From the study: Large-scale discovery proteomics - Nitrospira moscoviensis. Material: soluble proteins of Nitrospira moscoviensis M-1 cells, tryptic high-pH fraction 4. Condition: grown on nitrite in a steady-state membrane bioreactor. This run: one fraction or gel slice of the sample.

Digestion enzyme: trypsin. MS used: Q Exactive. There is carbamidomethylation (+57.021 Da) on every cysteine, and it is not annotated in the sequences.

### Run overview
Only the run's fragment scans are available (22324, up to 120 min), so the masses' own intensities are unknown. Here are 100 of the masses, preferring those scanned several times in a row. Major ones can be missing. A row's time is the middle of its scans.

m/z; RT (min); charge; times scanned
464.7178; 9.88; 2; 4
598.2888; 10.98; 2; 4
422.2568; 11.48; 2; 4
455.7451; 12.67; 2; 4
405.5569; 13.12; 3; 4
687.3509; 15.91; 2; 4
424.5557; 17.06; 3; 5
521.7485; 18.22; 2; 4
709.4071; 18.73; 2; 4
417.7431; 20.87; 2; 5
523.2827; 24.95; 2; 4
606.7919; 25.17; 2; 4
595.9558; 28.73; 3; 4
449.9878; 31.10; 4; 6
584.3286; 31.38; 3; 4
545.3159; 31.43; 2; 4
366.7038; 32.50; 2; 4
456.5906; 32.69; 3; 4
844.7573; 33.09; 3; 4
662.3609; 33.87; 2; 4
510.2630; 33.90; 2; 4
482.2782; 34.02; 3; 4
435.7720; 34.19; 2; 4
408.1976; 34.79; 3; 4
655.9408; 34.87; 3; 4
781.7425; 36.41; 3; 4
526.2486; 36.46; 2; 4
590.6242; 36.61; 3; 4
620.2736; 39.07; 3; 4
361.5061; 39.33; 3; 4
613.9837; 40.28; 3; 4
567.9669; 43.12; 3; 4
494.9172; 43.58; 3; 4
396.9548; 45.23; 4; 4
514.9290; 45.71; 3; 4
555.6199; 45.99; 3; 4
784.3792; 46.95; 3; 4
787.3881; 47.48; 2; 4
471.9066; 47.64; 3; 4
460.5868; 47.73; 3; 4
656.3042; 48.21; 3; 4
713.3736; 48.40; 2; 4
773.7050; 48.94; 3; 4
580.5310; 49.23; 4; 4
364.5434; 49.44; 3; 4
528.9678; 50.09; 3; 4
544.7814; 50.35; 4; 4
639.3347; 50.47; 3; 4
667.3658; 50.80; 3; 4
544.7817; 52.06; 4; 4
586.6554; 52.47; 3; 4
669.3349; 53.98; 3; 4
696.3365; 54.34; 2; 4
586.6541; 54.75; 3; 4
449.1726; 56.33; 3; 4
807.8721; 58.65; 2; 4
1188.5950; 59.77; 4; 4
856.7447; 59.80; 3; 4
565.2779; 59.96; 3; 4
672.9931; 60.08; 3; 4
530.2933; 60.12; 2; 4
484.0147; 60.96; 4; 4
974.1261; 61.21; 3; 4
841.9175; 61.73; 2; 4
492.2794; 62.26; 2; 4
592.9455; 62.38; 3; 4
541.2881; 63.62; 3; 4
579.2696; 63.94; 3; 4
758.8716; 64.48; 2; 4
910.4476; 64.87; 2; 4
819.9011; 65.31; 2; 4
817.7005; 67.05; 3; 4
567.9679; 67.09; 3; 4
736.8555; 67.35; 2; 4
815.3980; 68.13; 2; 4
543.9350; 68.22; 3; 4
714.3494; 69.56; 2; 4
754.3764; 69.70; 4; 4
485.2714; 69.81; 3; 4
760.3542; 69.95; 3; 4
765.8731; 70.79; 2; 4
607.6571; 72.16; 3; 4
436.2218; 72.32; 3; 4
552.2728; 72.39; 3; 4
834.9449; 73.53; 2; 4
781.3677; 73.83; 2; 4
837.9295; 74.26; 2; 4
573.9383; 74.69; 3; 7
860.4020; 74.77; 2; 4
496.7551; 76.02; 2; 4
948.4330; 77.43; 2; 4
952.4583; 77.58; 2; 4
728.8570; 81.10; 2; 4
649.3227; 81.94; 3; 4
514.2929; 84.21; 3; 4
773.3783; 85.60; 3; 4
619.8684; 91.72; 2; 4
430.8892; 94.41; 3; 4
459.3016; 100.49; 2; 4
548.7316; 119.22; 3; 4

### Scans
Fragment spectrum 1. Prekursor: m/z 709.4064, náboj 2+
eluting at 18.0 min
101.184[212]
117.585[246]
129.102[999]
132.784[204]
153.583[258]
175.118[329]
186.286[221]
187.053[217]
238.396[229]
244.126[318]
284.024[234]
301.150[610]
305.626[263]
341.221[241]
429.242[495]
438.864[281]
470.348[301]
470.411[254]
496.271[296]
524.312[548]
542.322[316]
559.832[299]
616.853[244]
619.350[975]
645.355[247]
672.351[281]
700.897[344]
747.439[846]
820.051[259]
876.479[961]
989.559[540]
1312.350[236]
Peptide call: KGDKLEKPVTFR
Conf.: 99%
Protein: Rhamnogalacturonan lyase domain-containing protein (NITMOv2_3655, A0A0K2GHF5)
Ions assigned: {"619.35": "y5", "876.48": "y7", "747.44": "y6", "301.15": "b3", "524.31": "b5-H2O", "989.56": "y8", "429.24": "b4", "700.90": "parent-NH3²⁺", "175.12": "y1", "244.13": "DK internal", "542.32": "b5", "645.36": "y11²⁺", "616.85": "y10²⁺"}

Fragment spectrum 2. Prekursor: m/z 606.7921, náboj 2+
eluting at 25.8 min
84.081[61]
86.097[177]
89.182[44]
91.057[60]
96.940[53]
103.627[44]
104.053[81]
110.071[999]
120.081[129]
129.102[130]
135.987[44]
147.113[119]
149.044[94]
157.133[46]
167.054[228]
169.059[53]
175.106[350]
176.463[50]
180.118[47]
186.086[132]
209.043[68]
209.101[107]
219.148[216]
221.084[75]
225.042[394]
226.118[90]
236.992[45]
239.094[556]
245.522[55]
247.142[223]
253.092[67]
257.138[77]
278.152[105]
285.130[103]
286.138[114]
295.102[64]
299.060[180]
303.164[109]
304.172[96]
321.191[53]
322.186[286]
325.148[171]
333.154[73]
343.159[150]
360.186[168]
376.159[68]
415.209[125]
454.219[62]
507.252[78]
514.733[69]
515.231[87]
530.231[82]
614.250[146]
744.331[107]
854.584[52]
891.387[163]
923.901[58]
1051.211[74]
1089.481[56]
Peptide call: LAHFVDDHMK
Conf.: 99%
Protein: Cell division protein ZapA (NITMOv2_4172, A0A0K2GIV8)
Ions assigned: {"110.07": "imm. H", "322.19": "b3", "86.10": "imm. L/I", "891.39": "y7", "129.10": "y1-H2O", "120.08": "imm. F", "415.21": "y3", "147.11": "y1", "744.33": "y6", "278.15": "y2", "304.17": "b3-H2O", "515.23": "y8²⁺ iso1", "530.23": "y4", "104.05": "imm. M", "514.73": "y8²⁺", "84.08": "imm. K-NH3", "157.13": "a2"}

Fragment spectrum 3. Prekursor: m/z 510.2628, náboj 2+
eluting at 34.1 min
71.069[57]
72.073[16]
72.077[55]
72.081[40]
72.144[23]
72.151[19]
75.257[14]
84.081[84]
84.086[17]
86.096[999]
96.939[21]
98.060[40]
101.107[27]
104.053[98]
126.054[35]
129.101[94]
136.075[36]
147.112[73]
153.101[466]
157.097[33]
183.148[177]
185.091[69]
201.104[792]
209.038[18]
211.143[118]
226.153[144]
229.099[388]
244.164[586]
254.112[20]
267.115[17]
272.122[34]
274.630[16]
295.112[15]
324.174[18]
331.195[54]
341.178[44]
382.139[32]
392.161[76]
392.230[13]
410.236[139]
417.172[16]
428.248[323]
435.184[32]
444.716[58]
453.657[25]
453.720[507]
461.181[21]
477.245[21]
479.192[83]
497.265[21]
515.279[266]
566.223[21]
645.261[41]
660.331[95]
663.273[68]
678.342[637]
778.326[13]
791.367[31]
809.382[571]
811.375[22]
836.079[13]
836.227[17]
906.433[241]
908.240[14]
Peptide call: IPMYSPSPK
Conf.: 99%
Protein: Glutamine synthetase (glnA, A0A0K2G9R8)
Ions assigned: {"86.10": "imm. L/I", "201.10": "PM-CO internal", "678.34": "y6", "244.16": "y2", "809.38": "y7", "453.72": "y8²⁺", "229.10": "PM internal", "428.25": "y4", "515.28": "y5", "906.43": "y8", "183.15": "a2", "226.15": "y2-H2O", "410.24": "y4-H2O", "211.14": "b2", "104.05": "imm. M", "660.33": "y6-H2O", "129.10": "y1-H2O", "84.08": "imm. K-NH3", "479.19": "PMYS internal", "392.16": "PMY internal", "147.11": "y1", "185.09": "SP internal", "663.27": "PMYSPS internal", "444.72": "y8-H2O²⁺", "331.20": "y3", "136.08": "imm. Y", "272.12": "SPS internal", "157.10": "SP-CO internal", "435.18": "YSPS internal", "382.14": "MYS internal", "791.37": "y7-H2O", "101.11": "imm. K", "497.27": "y5-H2O", "254.11": "SPS-H2O internal", "324.17": "b3-H2O", "267.12": "MY-CO internal", "295.11": "MY internal"}

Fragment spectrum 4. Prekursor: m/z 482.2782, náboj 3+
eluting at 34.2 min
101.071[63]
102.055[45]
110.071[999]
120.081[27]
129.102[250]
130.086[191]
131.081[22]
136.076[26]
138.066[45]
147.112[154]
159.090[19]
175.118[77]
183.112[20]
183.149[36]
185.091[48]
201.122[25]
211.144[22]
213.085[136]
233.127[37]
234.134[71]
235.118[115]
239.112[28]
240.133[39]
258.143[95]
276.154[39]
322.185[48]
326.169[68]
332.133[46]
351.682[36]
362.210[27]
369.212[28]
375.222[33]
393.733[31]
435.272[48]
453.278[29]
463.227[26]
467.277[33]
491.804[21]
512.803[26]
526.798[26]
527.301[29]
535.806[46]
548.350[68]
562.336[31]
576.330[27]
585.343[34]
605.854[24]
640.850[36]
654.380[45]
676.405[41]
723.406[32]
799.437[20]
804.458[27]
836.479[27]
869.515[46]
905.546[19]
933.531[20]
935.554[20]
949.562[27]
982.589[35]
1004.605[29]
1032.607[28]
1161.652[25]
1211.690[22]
Peptide call: HPDLIQRPIVEK
Conf.: 99%
Protein: Arsenate reductase (arsC, A0A0K2GC24)
Ions assigned: {"110.07": "imm. H", "129.10": "y1-H2O", "130.09": "y1-NH3", "147.11": "y1", "213.09": "PD internal", "235.12": "b2", "258.14": "y2-H2O", "326.17": "PDL internal", "548.35": "y9²⁺", "101.07": "imm. Q", "185.09": "PD-CO internal", "869.52": "y7", "332.13": "b3-H2O", "535.81": "b9²⁺", "654.38": "y11²⁺", "102.06": "imm. E", "276.15": "y2", "640.85": "b11-H2O²⁺", "183.15": "PI-CO internal", "982.59": "y8", "585.34": "b10²⁺", "375.22": "y3", "723.41": "PDLIQR internal", "527.30": "b9-H2O²⁺ iso1", "576.33": "b10-H2O²⁺", "526.80": "b9-H2O²⁺", "463.23": "b4", "605.85": "y10²⁺", "211.14": "PI internal", "491.80": "y8²⁺"}

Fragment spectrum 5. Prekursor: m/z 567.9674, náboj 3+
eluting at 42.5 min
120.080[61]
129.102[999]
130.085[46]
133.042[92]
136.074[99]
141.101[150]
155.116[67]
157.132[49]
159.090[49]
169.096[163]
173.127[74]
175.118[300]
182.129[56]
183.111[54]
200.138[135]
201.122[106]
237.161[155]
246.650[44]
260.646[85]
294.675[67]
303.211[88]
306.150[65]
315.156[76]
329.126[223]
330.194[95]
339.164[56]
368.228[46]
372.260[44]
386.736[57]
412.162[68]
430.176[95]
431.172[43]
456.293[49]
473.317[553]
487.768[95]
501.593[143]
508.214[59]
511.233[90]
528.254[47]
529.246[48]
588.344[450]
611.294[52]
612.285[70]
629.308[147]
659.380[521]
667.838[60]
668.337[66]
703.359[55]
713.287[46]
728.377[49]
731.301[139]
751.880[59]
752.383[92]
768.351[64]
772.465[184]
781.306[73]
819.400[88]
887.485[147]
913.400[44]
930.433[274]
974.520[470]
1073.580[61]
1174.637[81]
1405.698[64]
Peptide call: KAPACTVSDLADGLKR
Conf.: 99%
Protein: UDP-glucose 4-epimerase (capD, A0A0K2GG11)
Ions assigned: {"473.32": "y4", "659.38": "y6", "974.52": "y9", "588.34": "y5", "175.12": "y1", "930.43": "b9", "329.13": "PAC internal", "772.47": "y7", "169.10": "AP internal", "237.16": "y4²⁺", "141.10": "AP-CO internal", "887.49": "y8", "629.31": "b6", "501.59": "y14³⁺", "200.14": "b2", "201.12": "TV internal", "330.19": "y6²⁺", "430.18": "PACT internal", "487.77": "y9²⁺", "752.38": "y14²⁺ iso1", "133.04": "imm. C(cam)", "511.23": "b5-NH3", "303.21": "y2", "1174.64": "y11", "315.16": "b6²⁺", "173.13": "TV-CO internal", "612.29": "b6-NH3", "294.68": "y5²⁺", "668.34": "y12²⁺ iso1", "306.15": "b6-H2O²⁺", "1405.70": "y13", "1073.58": "y10", "667.84": "y12²⁺", "751.88": "y14²⁺", "386.74": "y7²⁺", "182.13": "b2-H2O", "703.36": "y13²⁺", "183.11": "b2-NH3", "611.29": "b6-H2O", "728.38": "b7", "456.29": "y4-NH3", "528.25": "b5", "368.23": "b4", "913.40": "b9-NH3"}

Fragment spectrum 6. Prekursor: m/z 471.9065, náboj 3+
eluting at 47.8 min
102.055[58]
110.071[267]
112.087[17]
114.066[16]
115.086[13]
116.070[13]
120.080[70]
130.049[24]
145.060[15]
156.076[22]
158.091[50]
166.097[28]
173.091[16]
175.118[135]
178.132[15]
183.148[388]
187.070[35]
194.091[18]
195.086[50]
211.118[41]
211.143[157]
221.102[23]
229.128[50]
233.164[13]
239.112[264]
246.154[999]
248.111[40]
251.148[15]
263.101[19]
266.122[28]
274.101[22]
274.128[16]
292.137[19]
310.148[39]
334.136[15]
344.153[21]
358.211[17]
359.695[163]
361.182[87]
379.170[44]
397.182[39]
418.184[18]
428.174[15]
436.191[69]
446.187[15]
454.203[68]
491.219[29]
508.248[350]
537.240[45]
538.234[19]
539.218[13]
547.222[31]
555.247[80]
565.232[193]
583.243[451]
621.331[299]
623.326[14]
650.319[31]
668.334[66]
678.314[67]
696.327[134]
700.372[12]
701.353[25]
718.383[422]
Peptide call: HTASGELPLFDAR
Conf.: 99%
Protein: Putative Nitrite oxidoreductase, cytochrome c containing membrane subunit (NITMOv2_3640, A0A0K2GHE3)
Ions assigned: {"246.15": "y2", "583.24": "b6", "718.38": "y6", "183.15": "LP-CO internal", "508.25": "y4", "621.33": "y5", "110.07": "imm. H", "239.11": "b2", "565.23": "b6-H2O", "359.70": "y6²⁺", "211.14": "LP internal", "175.12": "y1", "696.33": "b7", "361.18": "y3", "555.25": "a6", "120.08": "imm. F", "436.19": "b5-H2O", "454.20": "b5", "678.31": "b7-H2O", "668.33": "a7", "102.06": "imm. E", "158.09": "y1-NH3", "229.13": "y2-NH3", "379.17": "b4-H2O", "211.12": "a2", "310.15": "b3", "397.18": "b4", "187.07": "GE internal", "491.22": "y4-NH3", "701.35": "y6-NH3", "221.10": "b2-H2O", "274.10": "SGE internal", "344.15": "y3-NH3", "292.14": "b3-H2O", "263.10": "FD internal", "358.21": "PLF internal", "112.09": "imm. R-NH3", "173.09": "TA internal", "145.06": "SG internal", "334.14": "FDA internal", "700.37": "y6-H2O"}

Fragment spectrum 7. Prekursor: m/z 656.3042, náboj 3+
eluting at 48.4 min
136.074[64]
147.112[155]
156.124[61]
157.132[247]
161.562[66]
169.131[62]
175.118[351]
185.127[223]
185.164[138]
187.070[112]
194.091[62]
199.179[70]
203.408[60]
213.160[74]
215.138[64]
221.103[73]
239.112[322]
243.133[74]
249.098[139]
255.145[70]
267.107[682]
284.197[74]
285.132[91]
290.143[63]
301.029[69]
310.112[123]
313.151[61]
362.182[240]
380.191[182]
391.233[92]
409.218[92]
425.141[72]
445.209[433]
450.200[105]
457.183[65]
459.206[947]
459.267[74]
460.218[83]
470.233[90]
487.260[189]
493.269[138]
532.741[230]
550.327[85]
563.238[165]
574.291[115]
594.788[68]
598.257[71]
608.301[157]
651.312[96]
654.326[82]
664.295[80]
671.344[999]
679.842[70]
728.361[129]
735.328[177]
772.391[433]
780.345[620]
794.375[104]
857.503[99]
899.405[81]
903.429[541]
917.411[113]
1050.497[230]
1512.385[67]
Peptide call: HELIDGDHFMTPSPNTR
Conf.: 99%
Protein: Putative restriction endonuclease domain-containing protein (NITMOv2_3269, A0A0K2GFC9)
Ions assigned: {"671.34": "y6", "459.21": "b8²⁺", "267.11": "b2", "780.35": "b7", "903.43": "y8", "772.39": "y7", "175.12": "y1", "239.11": "a2", "362.18": "b3-H2O", "532.74": "b9²⁺", "1050.50": "y9", "487.26": "y4", "380.19": "b3", "608.30": "b5", "249.10": "b2-H2O", "493.27": "b4", "310.11": "GDH internal", "574.29": "y5", "917.41": "b8", "450.20": "b8-H2O²⁺", "285.13": "HF internal", "470.23": "y4-NH3", "243.13": "EL internal", "425.14": "DGDH internal", "598.26": "b10²⁺", "457.18": "GDHF internal", "215.14": "EL-CO internal", "313.15": "PNT internal"}

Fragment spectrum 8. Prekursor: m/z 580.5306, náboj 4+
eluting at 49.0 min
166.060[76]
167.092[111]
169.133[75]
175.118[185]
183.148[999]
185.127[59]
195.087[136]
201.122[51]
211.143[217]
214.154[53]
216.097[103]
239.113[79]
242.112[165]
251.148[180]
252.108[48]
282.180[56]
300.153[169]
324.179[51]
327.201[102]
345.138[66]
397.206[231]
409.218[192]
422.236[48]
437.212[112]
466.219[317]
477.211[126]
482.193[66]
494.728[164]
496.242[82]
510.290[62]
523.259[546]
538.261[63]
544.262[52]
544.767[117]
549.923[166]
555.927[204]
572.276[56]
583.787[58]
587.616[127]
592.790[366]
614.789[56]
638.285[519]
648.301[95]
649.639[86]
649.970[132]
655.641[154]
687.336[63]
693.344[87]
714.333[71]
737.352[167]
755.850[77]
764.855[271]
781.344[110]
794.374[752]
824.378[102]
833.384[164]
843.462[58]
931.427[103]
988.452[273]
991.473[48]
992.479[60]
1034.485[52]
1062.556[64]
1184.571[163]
Peptide call: SGPIADIHTNEPVGHGVN(deam)NSFR
Conf.: 95%
Protein: Plastocyanin-like domain-containing protein (NITMOv2_3660, A0A0K2GHG0)
Ions assigned: {"183.15": "PI-CO internal", "794.37": "y7", "523.26": "y4", "638.29": "y5", "592.79": "y11²⁺", "466.22": "y8²⁺", "988.45": "y9", "764.86": "y14²⁺", "397.21": "PIAD internal", "211.14": "PI internal", "555.93": "y15³⁺", "409.22": "y3", "175.12": "y1", "251.15": "IH internal", "300.15": "IAD internal", "737.35": "y6", "242.11": "b3", "494.73": "y9²⁺", "833.38": "y15²⁺", "1184.57": "y11", "655.64": "y18³⁺", "195.09": "GH internal", "437.21": "ADIH internal", "167.09": "GH-CO internal", "216.10": "TN internal", "931.43": "y8", "824.38": "y15-H2O²⁺", "648.30": "y12-H2O²⁺", "239.11": "HT internal", "755.85": "y14-H2O²⁺", "714.33": "y13²⁺", "482.19": "HTNE internal", "345.14": "TNE internal", "510.29": "PIADI internal", "185.13": "IA internal", "583.79": "y11-H2O²⁺", "282.18": "PIA internal", "544.26": "y10²⁺", "252.11": "GHG internal"}

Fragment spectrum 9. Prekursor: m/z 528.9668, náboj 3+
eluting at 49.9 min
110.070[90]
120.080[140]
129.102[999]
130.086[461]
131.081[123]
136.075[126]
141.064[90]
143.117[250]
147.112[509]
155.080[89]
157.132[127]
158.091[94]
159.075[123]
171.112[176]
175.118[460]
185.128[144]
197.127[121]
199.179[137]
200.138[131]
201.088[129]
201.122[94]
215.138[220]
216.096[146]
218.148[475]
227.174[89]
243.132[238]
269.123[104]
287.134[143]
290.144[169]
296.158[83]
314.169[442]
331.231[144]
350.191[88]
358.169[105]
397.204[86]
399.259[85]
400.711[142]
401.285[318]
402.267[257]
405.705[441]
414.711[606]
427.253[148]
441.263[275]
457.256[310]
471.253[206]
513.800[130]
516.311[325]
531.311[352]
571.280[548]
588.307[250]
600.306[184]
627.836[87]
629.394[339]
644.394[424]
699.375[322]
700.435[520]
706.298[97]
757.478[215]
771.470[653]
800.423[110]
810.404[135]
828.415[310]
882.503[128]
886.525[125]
Peptide call: VAREDKEILEALAK
Conf.: 99%
Protein: Peroxiredoxin (bcp2, A0A0K2GIB3)
Ions assigned: {"129.10": "y1-H2O", "414.71": "b7²⁺", "571.28": "b5", "147.11": "y1", "218.15": "y2", "130.09": "y1-NH3", "314.17": "LEA internal", "405.71": "b7-H2O²⁺", "644.39": "y6", "531.31": "y5", "699.38": "b6", "828.42": "b7", "402.27": "y4", "143.12": "a2", "243.13": "EI internal", "215.14": "EI-CO internal", "757.48": "y7", "471.25": "b8²⁺", "171.11": "b2", "427.25": "ILEA internal", "185.13": "AL internal", "331.23": "y3", "199.18": "IL-CO internal", "810.40": "b7-H2O", "200.14": "y2-H2O", "157.13": "AL-CO internal", "886.53": "y8", "800.42": "a7", "201.12": "y2-NH3", "227.17": "IL internal", "350.19": "b6²⁺", "627.84": "b11²⁺", "296.16": "LEA-H2O internal"}

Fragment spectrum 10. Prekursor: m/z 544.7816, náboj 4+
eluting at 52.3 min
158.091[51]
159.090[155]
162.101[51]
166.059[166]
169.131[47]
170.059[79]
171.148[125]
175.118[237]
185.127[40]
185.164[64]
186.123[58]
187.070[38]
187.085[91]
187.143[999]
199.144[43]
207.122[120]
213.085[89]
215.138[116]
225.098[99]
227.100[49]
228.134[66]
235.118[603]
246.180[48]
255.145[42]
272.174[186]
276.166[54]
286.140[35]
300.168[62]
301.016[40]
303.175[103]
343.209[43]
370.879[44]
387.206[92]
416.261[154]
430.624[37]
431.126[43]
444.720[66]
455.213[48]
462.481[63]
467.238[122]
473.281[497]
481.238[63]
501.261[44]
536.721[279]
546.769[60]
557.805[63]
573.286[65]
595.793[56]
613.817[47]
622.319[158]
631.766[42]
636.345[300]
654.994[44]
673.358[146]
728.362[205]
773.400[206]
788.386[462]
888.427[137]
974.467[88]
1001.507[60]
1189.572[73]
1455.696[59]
Peptide call: TIPHSGKPDELIDHYGIGAR
Conf.: 99%
Protein: Transketolase (Tktl, A0A0K2GG43)
Ions assigned: {"187.14": "a2", "235.12": "PH internal", "473.28": "y5", "636.35": "y6", "175.12": "y1", "773.40": "y7", "728.36": "y13²⁺", "622.32": "y11²⁺", "416.26": "y4", "888.43": "y8", "467.24": "b9²⁺", "207.12": "PH-CO internal", "215.14": "b2", "303.18": "y3", "225.10": "HS internal", "387.21": "y7²⁺", "213.09": "PD internal", "228.13": "GIG internal", "444.72": "y8²⁺", "557.81": "y10²⁺", "1001.51": "y9", "1455.70": "y13", "186.12": "GK internal", "158.09": "y1-NH3", "455.21": "PDEL internal", "613.82": "y11-NH3²⁺", "501.26": "y9²⁺"}

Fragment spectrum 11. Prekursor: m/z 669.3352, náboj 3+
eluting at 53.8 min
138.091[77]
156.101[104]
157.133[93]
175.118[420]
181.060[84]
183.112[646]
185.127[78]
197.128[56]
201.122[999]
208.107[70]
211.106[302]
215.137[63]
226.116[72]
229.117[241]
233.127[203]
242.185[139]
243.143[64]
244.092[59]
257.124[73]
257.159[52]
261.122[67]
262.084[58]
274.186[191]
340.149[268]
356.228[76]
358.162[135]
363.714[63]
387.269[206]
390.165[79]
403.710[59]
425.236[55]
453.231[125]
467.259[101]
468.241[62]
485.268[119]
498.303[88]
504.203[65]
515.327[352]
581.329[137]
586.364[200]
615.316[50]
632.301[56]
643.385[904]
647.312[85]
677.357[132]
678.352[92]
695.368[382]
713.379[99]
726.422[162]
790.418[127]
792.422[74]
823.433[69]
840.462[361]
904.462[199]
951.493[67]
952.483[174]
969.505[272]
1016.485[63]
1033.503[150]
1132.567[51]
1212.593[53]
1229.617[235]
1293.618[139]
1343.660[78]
Peptide call: EVELKNPYENM(ox)GAQLVR
Conf.: 99%
Protein: Chaperonin GroEL (groEL, A0A0K2G9S5)
Ions assigned: {"201.12": "a2", "643.39": "y6", "175.12": "y1", "695.37": "b6-H2O", "840.46": "y8-CH4SO", "515.33": "y4", "211.11": "b2-H2O", "969.51": "y9-CH4SO", "340.15": "b3-H2O", "229.12": "b2", "1229.62": "y11-CH4SO", "387.27": "y3", "233.13": "PY-CO internal", "586.36": "y5", "904.46": "y8", "274.19": "y2", "726.42": "y7-CH4SO", "1033.50": "y9", "242.19": "LK internal", "1293.62": "y11", "581.33": "b5-H2O", "358.16": "b3", "790.42": "y7", "453.23": "b4-H2O", "485.27": "ELKN internal", "713.38": "b6", "498.30": "y4-NH3", "647.31": "y11²⁺", "390.17": "PYE internal", "1343.66": "y12-CH4SO", "356.23": "LKN internal", "792.42": "b7-H2O", "257.12": "GAQ internal", "261.12": "PY internal", "504.20": "NPYE internal", "243.14": "KN internal", "1016.49": "y9-NH3", "244.09": "EN internal", "262.08": "NM(ox) internal", "257.16": "y2-NH3", "1132.57": "y10-CH4SO", "615.32": "y11-CH4SO²⁺"}

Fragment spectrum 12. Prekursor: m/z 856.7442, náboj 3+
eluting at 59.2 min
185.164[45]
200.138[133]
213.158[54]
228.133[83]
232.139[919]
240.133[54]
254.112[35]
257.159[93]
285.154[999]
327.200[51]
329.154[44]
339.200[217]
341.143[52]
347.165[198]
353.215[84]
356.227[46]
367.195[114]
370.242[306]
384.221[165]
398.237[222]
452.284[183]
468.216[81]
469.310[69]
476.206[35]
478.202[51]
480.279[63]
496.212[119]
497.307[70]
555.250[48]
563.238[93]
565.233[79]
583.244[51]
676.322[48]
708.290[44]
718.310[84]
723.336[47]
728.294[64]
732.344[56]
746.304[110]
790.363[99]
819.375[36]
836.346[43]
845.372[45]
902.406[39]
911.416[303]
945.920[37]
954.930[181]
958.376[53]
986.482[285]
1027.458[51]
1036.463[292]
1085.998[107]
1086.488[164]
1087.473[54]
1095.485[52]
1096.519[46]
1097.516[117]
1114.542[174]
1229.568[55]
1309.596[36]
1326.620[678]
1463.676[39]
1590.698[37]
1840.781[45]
Peptide call: IGNLVYSPSSSHPDQPVNLSEN(deam)GR
Conf.: 99%
Protein: Putative dCTP deaminase (NITMOv2_3786, A0A0K2GHR9)
Ions assigned: {"285.15": "b3", "232.14": "y2", "1326.62": "y12", "370.24": "a4", "911.42": "y17²⁺", "1036.46": "y19²⁺", "986.48": "y9", "398.24": "b4", "347.17": "y3", "954.93": "y18²⁺", "1114.54": "y10", "384.22": "GNLV internal", "200.14": "NL-CO internal", "496.21": "PSSSH internal", "1097.52": "y10-NH3", "1086.00": "y20²⁺", "790.36": "y7", "563.24": "y5", "257.16": "a3", "228.13": "NL internal", "497.31": "b5", "469.31": "a5", "480.28": "b5-NH3", "732.34": "y13²⁺", "1229.57": "y11", "213.16": "LV internal", "341.14": "PDQ internal", "478.20": "HPDQ internal", "327.20": "NLV internal", "1027.46": "y19-H2O²⁺", "676.32": "y6", "723.34": "y13-H2O²⁺", "185.16": "LV-CO internal", "329.15": "y3-H2O", "1463.68": "y13", "902.41": "y17-H2O²⁺", "945.92": "y18-H2O²⁺", "819.38": "y15²⁺", "1309.60": "y12-NH3", "476.21": "y4"}

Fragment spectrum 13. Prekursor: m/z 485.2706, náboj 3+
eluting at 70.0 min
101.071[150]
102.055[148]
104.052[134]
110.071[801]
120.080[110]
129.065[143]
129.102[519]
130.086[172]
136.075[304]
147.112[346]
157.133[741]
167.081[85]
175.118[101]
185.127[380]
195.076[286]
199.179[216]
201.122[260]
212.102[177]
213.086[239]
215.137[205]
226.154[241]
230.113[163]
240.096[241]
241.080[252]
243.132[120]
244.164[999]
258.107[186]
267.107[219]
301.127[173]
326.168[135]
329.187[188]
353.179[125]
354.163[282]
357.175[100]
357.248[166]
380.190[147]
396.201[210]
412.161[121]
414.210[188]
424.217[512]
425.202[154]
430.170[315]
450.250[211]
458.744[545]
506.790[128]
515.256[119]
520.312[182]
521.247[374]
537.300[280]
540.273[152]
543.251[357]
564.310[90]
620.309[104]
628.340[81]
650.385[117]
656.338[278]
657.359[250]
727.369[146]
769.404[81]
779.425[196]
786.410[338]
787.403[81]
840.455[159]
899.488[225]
Peptide call: QEIAIIEHYLPK
Conf.: 99%
Protein: GatB/YqeY domain-containing protein (NITMOv2_1125, A0A0K2G9A9)
Ions assigned: {"244.16": "y2", "110.07": "imm. H", "157.13": "IA-CO internal", "458.74": "b8-H2O²⁺", "129.10": "y1-H2O", "424.22": "b4-H2O", "185.13": "IA internal", "543.25": "IEHY internal", "147.11": "y1", "786.41": "y6", "430.17": "EHY internal", "136.08": "imm. Y", "354.16": "b3-NH3", "537.30": "b5-H2O", "241.08": "b2-NH3", "226.15": "y2-H2O", "240.10": "b2-H2O", "899.49": "y7", "267.11": "EH internal", "450.25": "y7²⁺", "215.14": "EI-CO internal", "779.43": "b7-H2O", "414.21": "HYL internal", "329.19": "y5²⁺", "258.11": "b2", "520.31": "y4", "301.13": "HY internal", "130.09": "y1-NH3", "357.25": "y3", "230.11": "a2", "425.20": "b4-NH3", "540.27": "b9-H2O²⁺", "101.07": "a1", "102.06": "imm. E", "380.19": "IEH internal", "506.79": "y8²⁺", "353.18": "b3-H2O", "412.16": "EHY-H2O internal", "243.13": "EI internal", "650.39": "b6-H2O"}

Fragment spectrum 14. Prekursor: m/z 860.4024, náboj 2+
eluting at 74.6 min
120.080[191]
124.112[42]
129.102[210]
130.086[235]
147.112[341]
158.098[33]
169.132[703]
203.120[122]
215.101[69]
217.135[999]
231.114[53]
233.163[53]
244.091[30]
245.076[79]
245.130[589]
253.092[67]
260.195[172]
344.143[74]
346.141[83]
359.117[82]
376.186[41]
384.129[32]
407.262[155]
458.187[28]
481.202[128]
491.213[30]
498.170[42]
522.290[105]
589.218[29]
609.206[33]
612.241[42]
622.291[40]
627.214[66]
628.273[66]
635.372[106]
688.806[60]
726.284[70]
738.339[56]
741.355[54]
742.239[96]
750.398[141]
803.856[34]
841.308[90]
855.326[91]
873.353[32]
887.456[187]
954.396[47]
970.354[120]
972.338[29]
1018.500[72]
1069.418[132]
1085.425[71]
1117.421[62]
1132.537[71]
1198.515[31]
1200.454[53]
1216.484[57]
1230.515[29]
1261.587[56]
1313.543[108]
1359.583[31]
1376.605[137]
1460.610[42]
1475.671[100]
Peptide call: IMVDENMHDIDFLK
Conf.: 99%
Protein: Putative Nitrite oxidoreductase, alpha subunit (NITMOv2_4538, A0A0K2GJY5)
Ions assigned: {"217.14": "a2", "245.13": "b2", "147.11": "y1", "130.09": "y1-NH3", "129.10": "y1-H2O", "120.08": "imm. F", "887.46": "y7", "260.20": "y2", "407.26": "y3", "750.40": "y6", "1376.61": "y11", "481.20": "HDID internal", "203.12": "MV-CO internal", "1313.54": "b11", "635.37": "y5", "522.29": "y4", "1475.67": "y12", "346.14": "MVD internal", "359.12": "DEN internal", "245.08": "DE internal", "344.14": "VDE internal", "1018.50": "y8", "1132.54": "y9", "1085.43": "b9", "215.10": "VD internal", "253.09": "HD internal", "688.81": "y11²⁺", "1261.59": "y10", "738.34": "y12²⁺", "231.11": "MV internal", "1460.61": "b12", "498.17": "NMHD internal", "376.19": "IDF internal", "622.29": "y10-H2O²⁺", "803.86": "y13²⁺", "384.13": "MHD internal", "1359.58": "y11-NH3", "1198.52": "b10", "244.09": "EN internal", "491.21": "DIDF internal", "458.19": "VDEN internal"}

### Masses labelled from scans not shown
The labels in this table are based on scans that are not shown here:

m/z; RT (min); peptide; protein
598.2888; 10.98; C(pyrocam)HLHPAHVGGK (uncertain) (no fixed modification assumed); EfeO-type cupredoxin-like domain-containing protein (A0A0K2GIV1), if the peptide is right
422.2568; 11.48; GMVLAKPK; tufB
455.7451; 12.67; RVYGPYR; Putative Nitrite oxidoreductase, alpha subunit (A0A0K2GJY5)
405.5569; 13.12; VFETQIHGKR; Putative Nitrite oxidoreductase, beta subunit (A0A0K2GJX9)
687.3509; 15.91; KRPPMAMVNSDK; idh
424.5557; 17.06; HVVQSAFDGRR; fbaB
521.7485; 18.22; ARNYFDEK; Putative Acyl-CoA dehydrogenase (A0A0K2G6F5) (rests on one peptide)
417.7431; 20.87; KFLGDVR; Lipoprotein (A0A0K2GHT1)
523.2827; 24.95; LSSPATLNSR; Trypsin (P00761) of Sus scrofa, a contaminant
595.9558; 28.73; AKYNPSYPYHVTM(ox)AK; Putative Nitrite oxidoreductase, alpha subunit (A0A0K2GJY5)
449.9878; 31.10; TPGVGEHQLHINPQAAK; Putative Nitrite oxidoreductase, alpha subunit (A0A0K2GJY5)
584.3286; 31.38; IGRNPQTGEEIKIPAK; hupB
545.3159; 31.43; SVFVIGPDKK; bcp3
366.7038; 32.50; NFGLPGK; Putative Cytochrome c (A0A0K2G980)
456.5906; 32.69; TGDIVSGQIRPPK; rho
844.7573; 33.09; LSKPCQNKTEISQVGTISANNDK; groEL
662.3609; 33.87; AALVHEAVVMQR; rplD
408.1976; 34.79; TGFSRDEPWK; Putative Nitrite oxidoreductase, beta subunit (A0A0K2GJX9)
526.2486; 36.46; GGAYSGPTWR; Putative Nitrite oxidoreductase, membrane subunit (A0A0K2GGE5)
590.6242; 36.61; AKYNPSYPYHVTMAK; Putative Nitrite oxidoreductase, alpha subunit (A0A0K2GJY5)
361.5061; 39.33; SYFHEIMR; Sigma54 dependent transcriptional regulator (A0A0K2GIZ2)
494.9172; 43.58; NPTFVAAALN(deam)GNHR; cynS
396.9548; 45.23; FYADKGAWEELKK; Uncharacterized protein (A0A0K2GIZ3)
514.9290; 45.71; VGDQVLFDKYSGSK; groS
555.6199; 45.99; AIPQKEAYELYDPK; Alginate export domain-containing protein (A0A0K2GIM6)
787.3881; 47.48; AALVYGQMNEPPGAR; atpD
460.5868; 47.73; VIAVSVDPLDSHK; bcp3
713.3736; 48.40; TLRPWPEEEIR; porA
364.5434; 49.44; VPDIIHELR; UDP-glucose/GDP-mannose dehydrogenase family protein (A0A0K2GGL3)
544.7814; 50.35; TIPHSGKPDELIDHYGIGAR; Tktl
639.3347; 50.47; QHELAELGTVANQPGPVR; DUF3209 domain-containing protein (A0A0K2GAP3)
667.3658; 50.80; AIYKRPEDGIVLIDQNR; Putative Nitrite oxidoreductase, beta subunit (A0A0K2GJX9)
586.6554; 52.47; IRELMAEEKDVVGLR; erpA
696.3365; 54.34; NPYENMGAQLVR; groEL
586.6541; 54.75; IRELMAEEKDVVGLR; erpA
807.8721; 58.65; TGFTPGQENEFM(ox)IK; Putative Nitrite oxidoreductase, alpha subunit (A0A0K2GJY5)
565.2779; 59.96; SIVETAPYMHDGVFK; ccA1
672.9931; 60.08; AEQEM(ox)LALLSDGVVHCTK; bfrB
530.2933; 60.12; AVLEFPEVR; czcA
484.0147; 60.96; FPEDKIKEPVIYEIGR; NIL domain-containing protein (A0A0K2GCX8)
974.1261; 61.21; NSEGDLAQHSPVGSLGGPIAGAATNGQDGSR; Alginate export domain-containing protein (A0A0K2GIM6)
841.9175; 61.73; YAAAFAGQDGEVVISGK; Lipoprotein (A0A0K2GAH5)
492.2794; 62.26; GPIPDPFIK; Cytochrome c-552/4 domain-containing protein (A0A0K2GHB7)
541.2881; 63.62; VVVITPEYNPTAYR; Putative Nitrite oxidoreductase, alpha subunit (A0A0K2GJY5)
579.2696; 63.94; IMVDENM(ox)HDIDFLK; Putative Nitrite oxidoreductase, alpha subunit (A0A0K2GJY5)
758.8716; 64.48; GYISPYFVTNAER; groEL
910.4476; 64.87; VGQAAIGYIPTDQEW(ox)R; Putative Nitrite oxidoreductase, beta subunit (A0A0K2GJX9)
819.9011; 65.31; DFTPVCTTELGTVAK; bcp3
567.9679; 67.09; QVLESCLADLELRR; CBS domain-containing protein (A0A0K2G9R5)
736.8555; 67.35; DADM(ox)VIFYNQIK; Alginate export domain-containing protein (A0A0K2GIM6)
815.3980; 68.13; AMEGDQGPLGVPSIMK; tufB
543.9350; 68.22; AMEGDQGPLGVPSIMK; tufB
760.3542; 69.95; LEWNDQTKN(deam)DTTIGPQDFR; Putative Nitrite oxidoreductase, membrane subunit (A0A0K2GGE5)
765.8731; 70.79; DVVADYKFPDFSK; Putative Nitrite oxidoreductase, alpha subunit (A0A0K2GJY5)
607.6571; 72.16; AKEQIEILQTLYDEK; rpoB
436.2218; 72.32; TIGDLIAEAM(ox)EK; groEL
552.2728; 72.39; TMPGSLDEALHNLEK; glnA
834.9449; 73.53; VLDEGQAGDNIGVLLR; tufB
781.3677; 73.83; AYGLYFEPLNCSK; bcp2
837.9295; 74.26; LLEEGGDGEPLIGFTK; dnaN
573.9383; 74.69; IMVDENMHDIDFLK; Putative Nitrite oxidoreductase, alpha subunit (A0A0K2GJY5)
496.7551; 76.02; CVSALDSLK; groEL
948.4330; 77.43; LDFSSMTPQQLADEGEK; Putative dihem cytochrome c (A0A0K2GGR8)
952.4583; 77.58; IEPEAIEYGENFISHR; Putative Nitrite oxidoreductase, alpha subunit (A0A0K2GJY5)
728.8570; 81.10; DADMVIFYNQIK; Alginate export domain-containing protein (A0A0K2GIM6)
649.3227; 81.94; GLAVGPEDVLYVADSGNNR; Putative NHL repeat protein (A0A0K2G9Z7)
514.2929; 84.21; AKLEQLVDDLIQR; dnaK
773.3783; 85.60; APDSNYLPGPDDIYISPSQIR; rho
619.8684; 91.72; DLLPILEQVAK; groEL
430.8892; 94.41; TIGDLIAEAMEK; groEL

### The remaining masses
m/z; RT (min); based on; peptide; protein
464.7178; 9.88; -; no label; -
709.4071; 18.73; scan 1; KGDKLEKPVTFR; Rhamnogalacturonan lyase domain-containing protein (A0A0K2GHF5)
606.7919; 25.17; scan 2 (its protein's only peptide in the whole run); LAHFVDDHMK; Cell division protein ZapA (A0A0K2GIV8) (rests on one peptide)
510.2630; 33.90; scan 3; IPMYSPSPK; glnA
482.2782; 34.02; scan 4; HPDLIQRPIVEK; arsC
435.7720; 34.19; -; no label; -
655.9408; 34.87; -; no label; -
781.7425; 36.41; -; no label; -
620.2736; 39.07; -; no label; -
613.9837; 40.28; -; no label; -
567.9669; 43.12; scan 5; KAPACTVSDLADGLKR; capD
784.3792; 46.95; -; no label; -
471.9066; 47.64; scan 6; HTASGELPLFDAR; Putative Nitrite oxidoreductase, cytochrome c containing membrane subunit (A0A0K2GHE3)
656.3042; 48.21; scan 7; HELIDGDHFMTPSPNTR; Putative restriction endonuclease domain-containing protein (A0A0K2GFC9)
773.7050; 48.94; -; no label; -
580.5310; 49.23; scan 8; SGPIADIHTNEPVGHGVN(deam)NSFR; Plastocyanin-like domain-containing protein (A0A0K2GHG0)
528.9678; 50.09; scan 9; VAREDKEILEALAK; bcp2
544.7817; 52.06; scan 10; TIPHSGKPDELIDHYGIGAR; Tktl
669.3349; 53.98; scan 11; EVELKNPYENM(ox)GAQLVR; groEL
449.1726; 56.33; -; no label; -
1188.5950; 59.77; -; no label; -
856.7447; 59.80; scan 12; IGNLVYSPSSSHPDQPVNLSEN(deam)GR; Putative dCTP deaminase (A0A0K2GHR9)
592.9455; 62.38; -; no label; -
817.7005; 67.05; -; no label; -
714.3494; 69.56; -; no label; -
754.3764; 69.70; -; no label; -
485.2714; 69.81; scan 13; QEIAIIEHYLPK; GatB/YqeY domain-containing protein (A0A0K2G9A9)
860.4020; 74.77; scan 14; IMVDENMHDIDFLK; Putative Nitrite oxidoreductase, alpha subunit (A0A0K2GJY5)
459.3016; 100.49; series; likely a PEG-type polymer or detergent, one of a series 44.026 Da apart in neutral mass; -
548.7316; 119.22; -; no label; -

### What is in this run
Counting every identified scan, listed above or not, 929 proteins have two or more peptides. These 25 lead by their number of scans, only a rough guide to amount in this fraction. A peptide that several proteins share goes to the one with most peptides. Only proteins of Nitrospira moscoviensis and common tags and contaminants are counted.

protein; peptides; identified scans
Putative Nitrite oxidoreductase, alpha subunit (NITMOv2_4538, A0A0K2GJY5); 67; 459
Chaperonin GroEL (groEL, A0A0K2G9S5); 57; 399
Plastocyanin-like domain-containing protein (NITMOv2_3660, A0A0K2GHG0); 46; 188
Putative Nitrite oxidoreductase, beta subunit (NITMOv2_4533, A0A0K2GJX9); 32; 178
Uncharacterized protein (NITMOv2_1768, A0A0K2GB67); 16; 122
Putative Nitrite oxidoreductase, cytochrome c containing membrane subunit (NITMOv2_3640, A0A0K2GHE3); 13; 111
Peroxiredoxin (bcp3, A0A0K2GCR5); 19; 91
DNA-directed RNA polymerase subunit beta (rpoB, A0A0K2GAJ6); 31; 82
Chaperone protein DnaK (dnaK, A0A0K2GDF1); 21; 82
Elongation factor Tu (tufB, A0A0K2G9S8); 13; 74
Rhamnogalacturonan lyase domain-containing protein (NITMOv2_3655, A0A0K2GHF5); 10; 70
Isocitrate dehydrogenase [NADP] (idh, A0A0K2G8E9); 20; 67
Putative dihem cytochrome c (NITMOv2_3642, A0A0K2GGR8); 11; 66
Peroxiredoxin (bcp2, A0A0K2GIB3); 12; 65
DNA-directed RNA polymerase subunit beta' (rpoC, A0A0K2G9J9); 28; 63
Alginate export domain-containing protein (NITMOv2_4425, A0A0K2GIM6); 14; 59
ATP synthase subunit beta (atpD, A0A0K2G7Z8); 14; 56
Glutamine synthetase (glnA, A0A0K2G9R8); 19; 50
Cyanate hydratase (cynS, A0A0K2GAS4); 10; 45
ATP citrate lyase, alpha subunit (aclA, A0A0K2G940); 14; 42
Uncharacterized protein (NITMOv2_4475, A0A0K2GIZ3); 7; 41
Aconitate hydratase A (acnA, A0A0K2G845); 13; 39
Small ribosomal subunit protein uS2 (rpsB, A0A0K2GB56); 9; 39
Pyruvate, phosphate dikinase (ppdK, A0A0K2GF53); 16; 38
YokE-like PH domain-containing protein (NITMOv2_0928, A0A0K2G9U2); 11; 38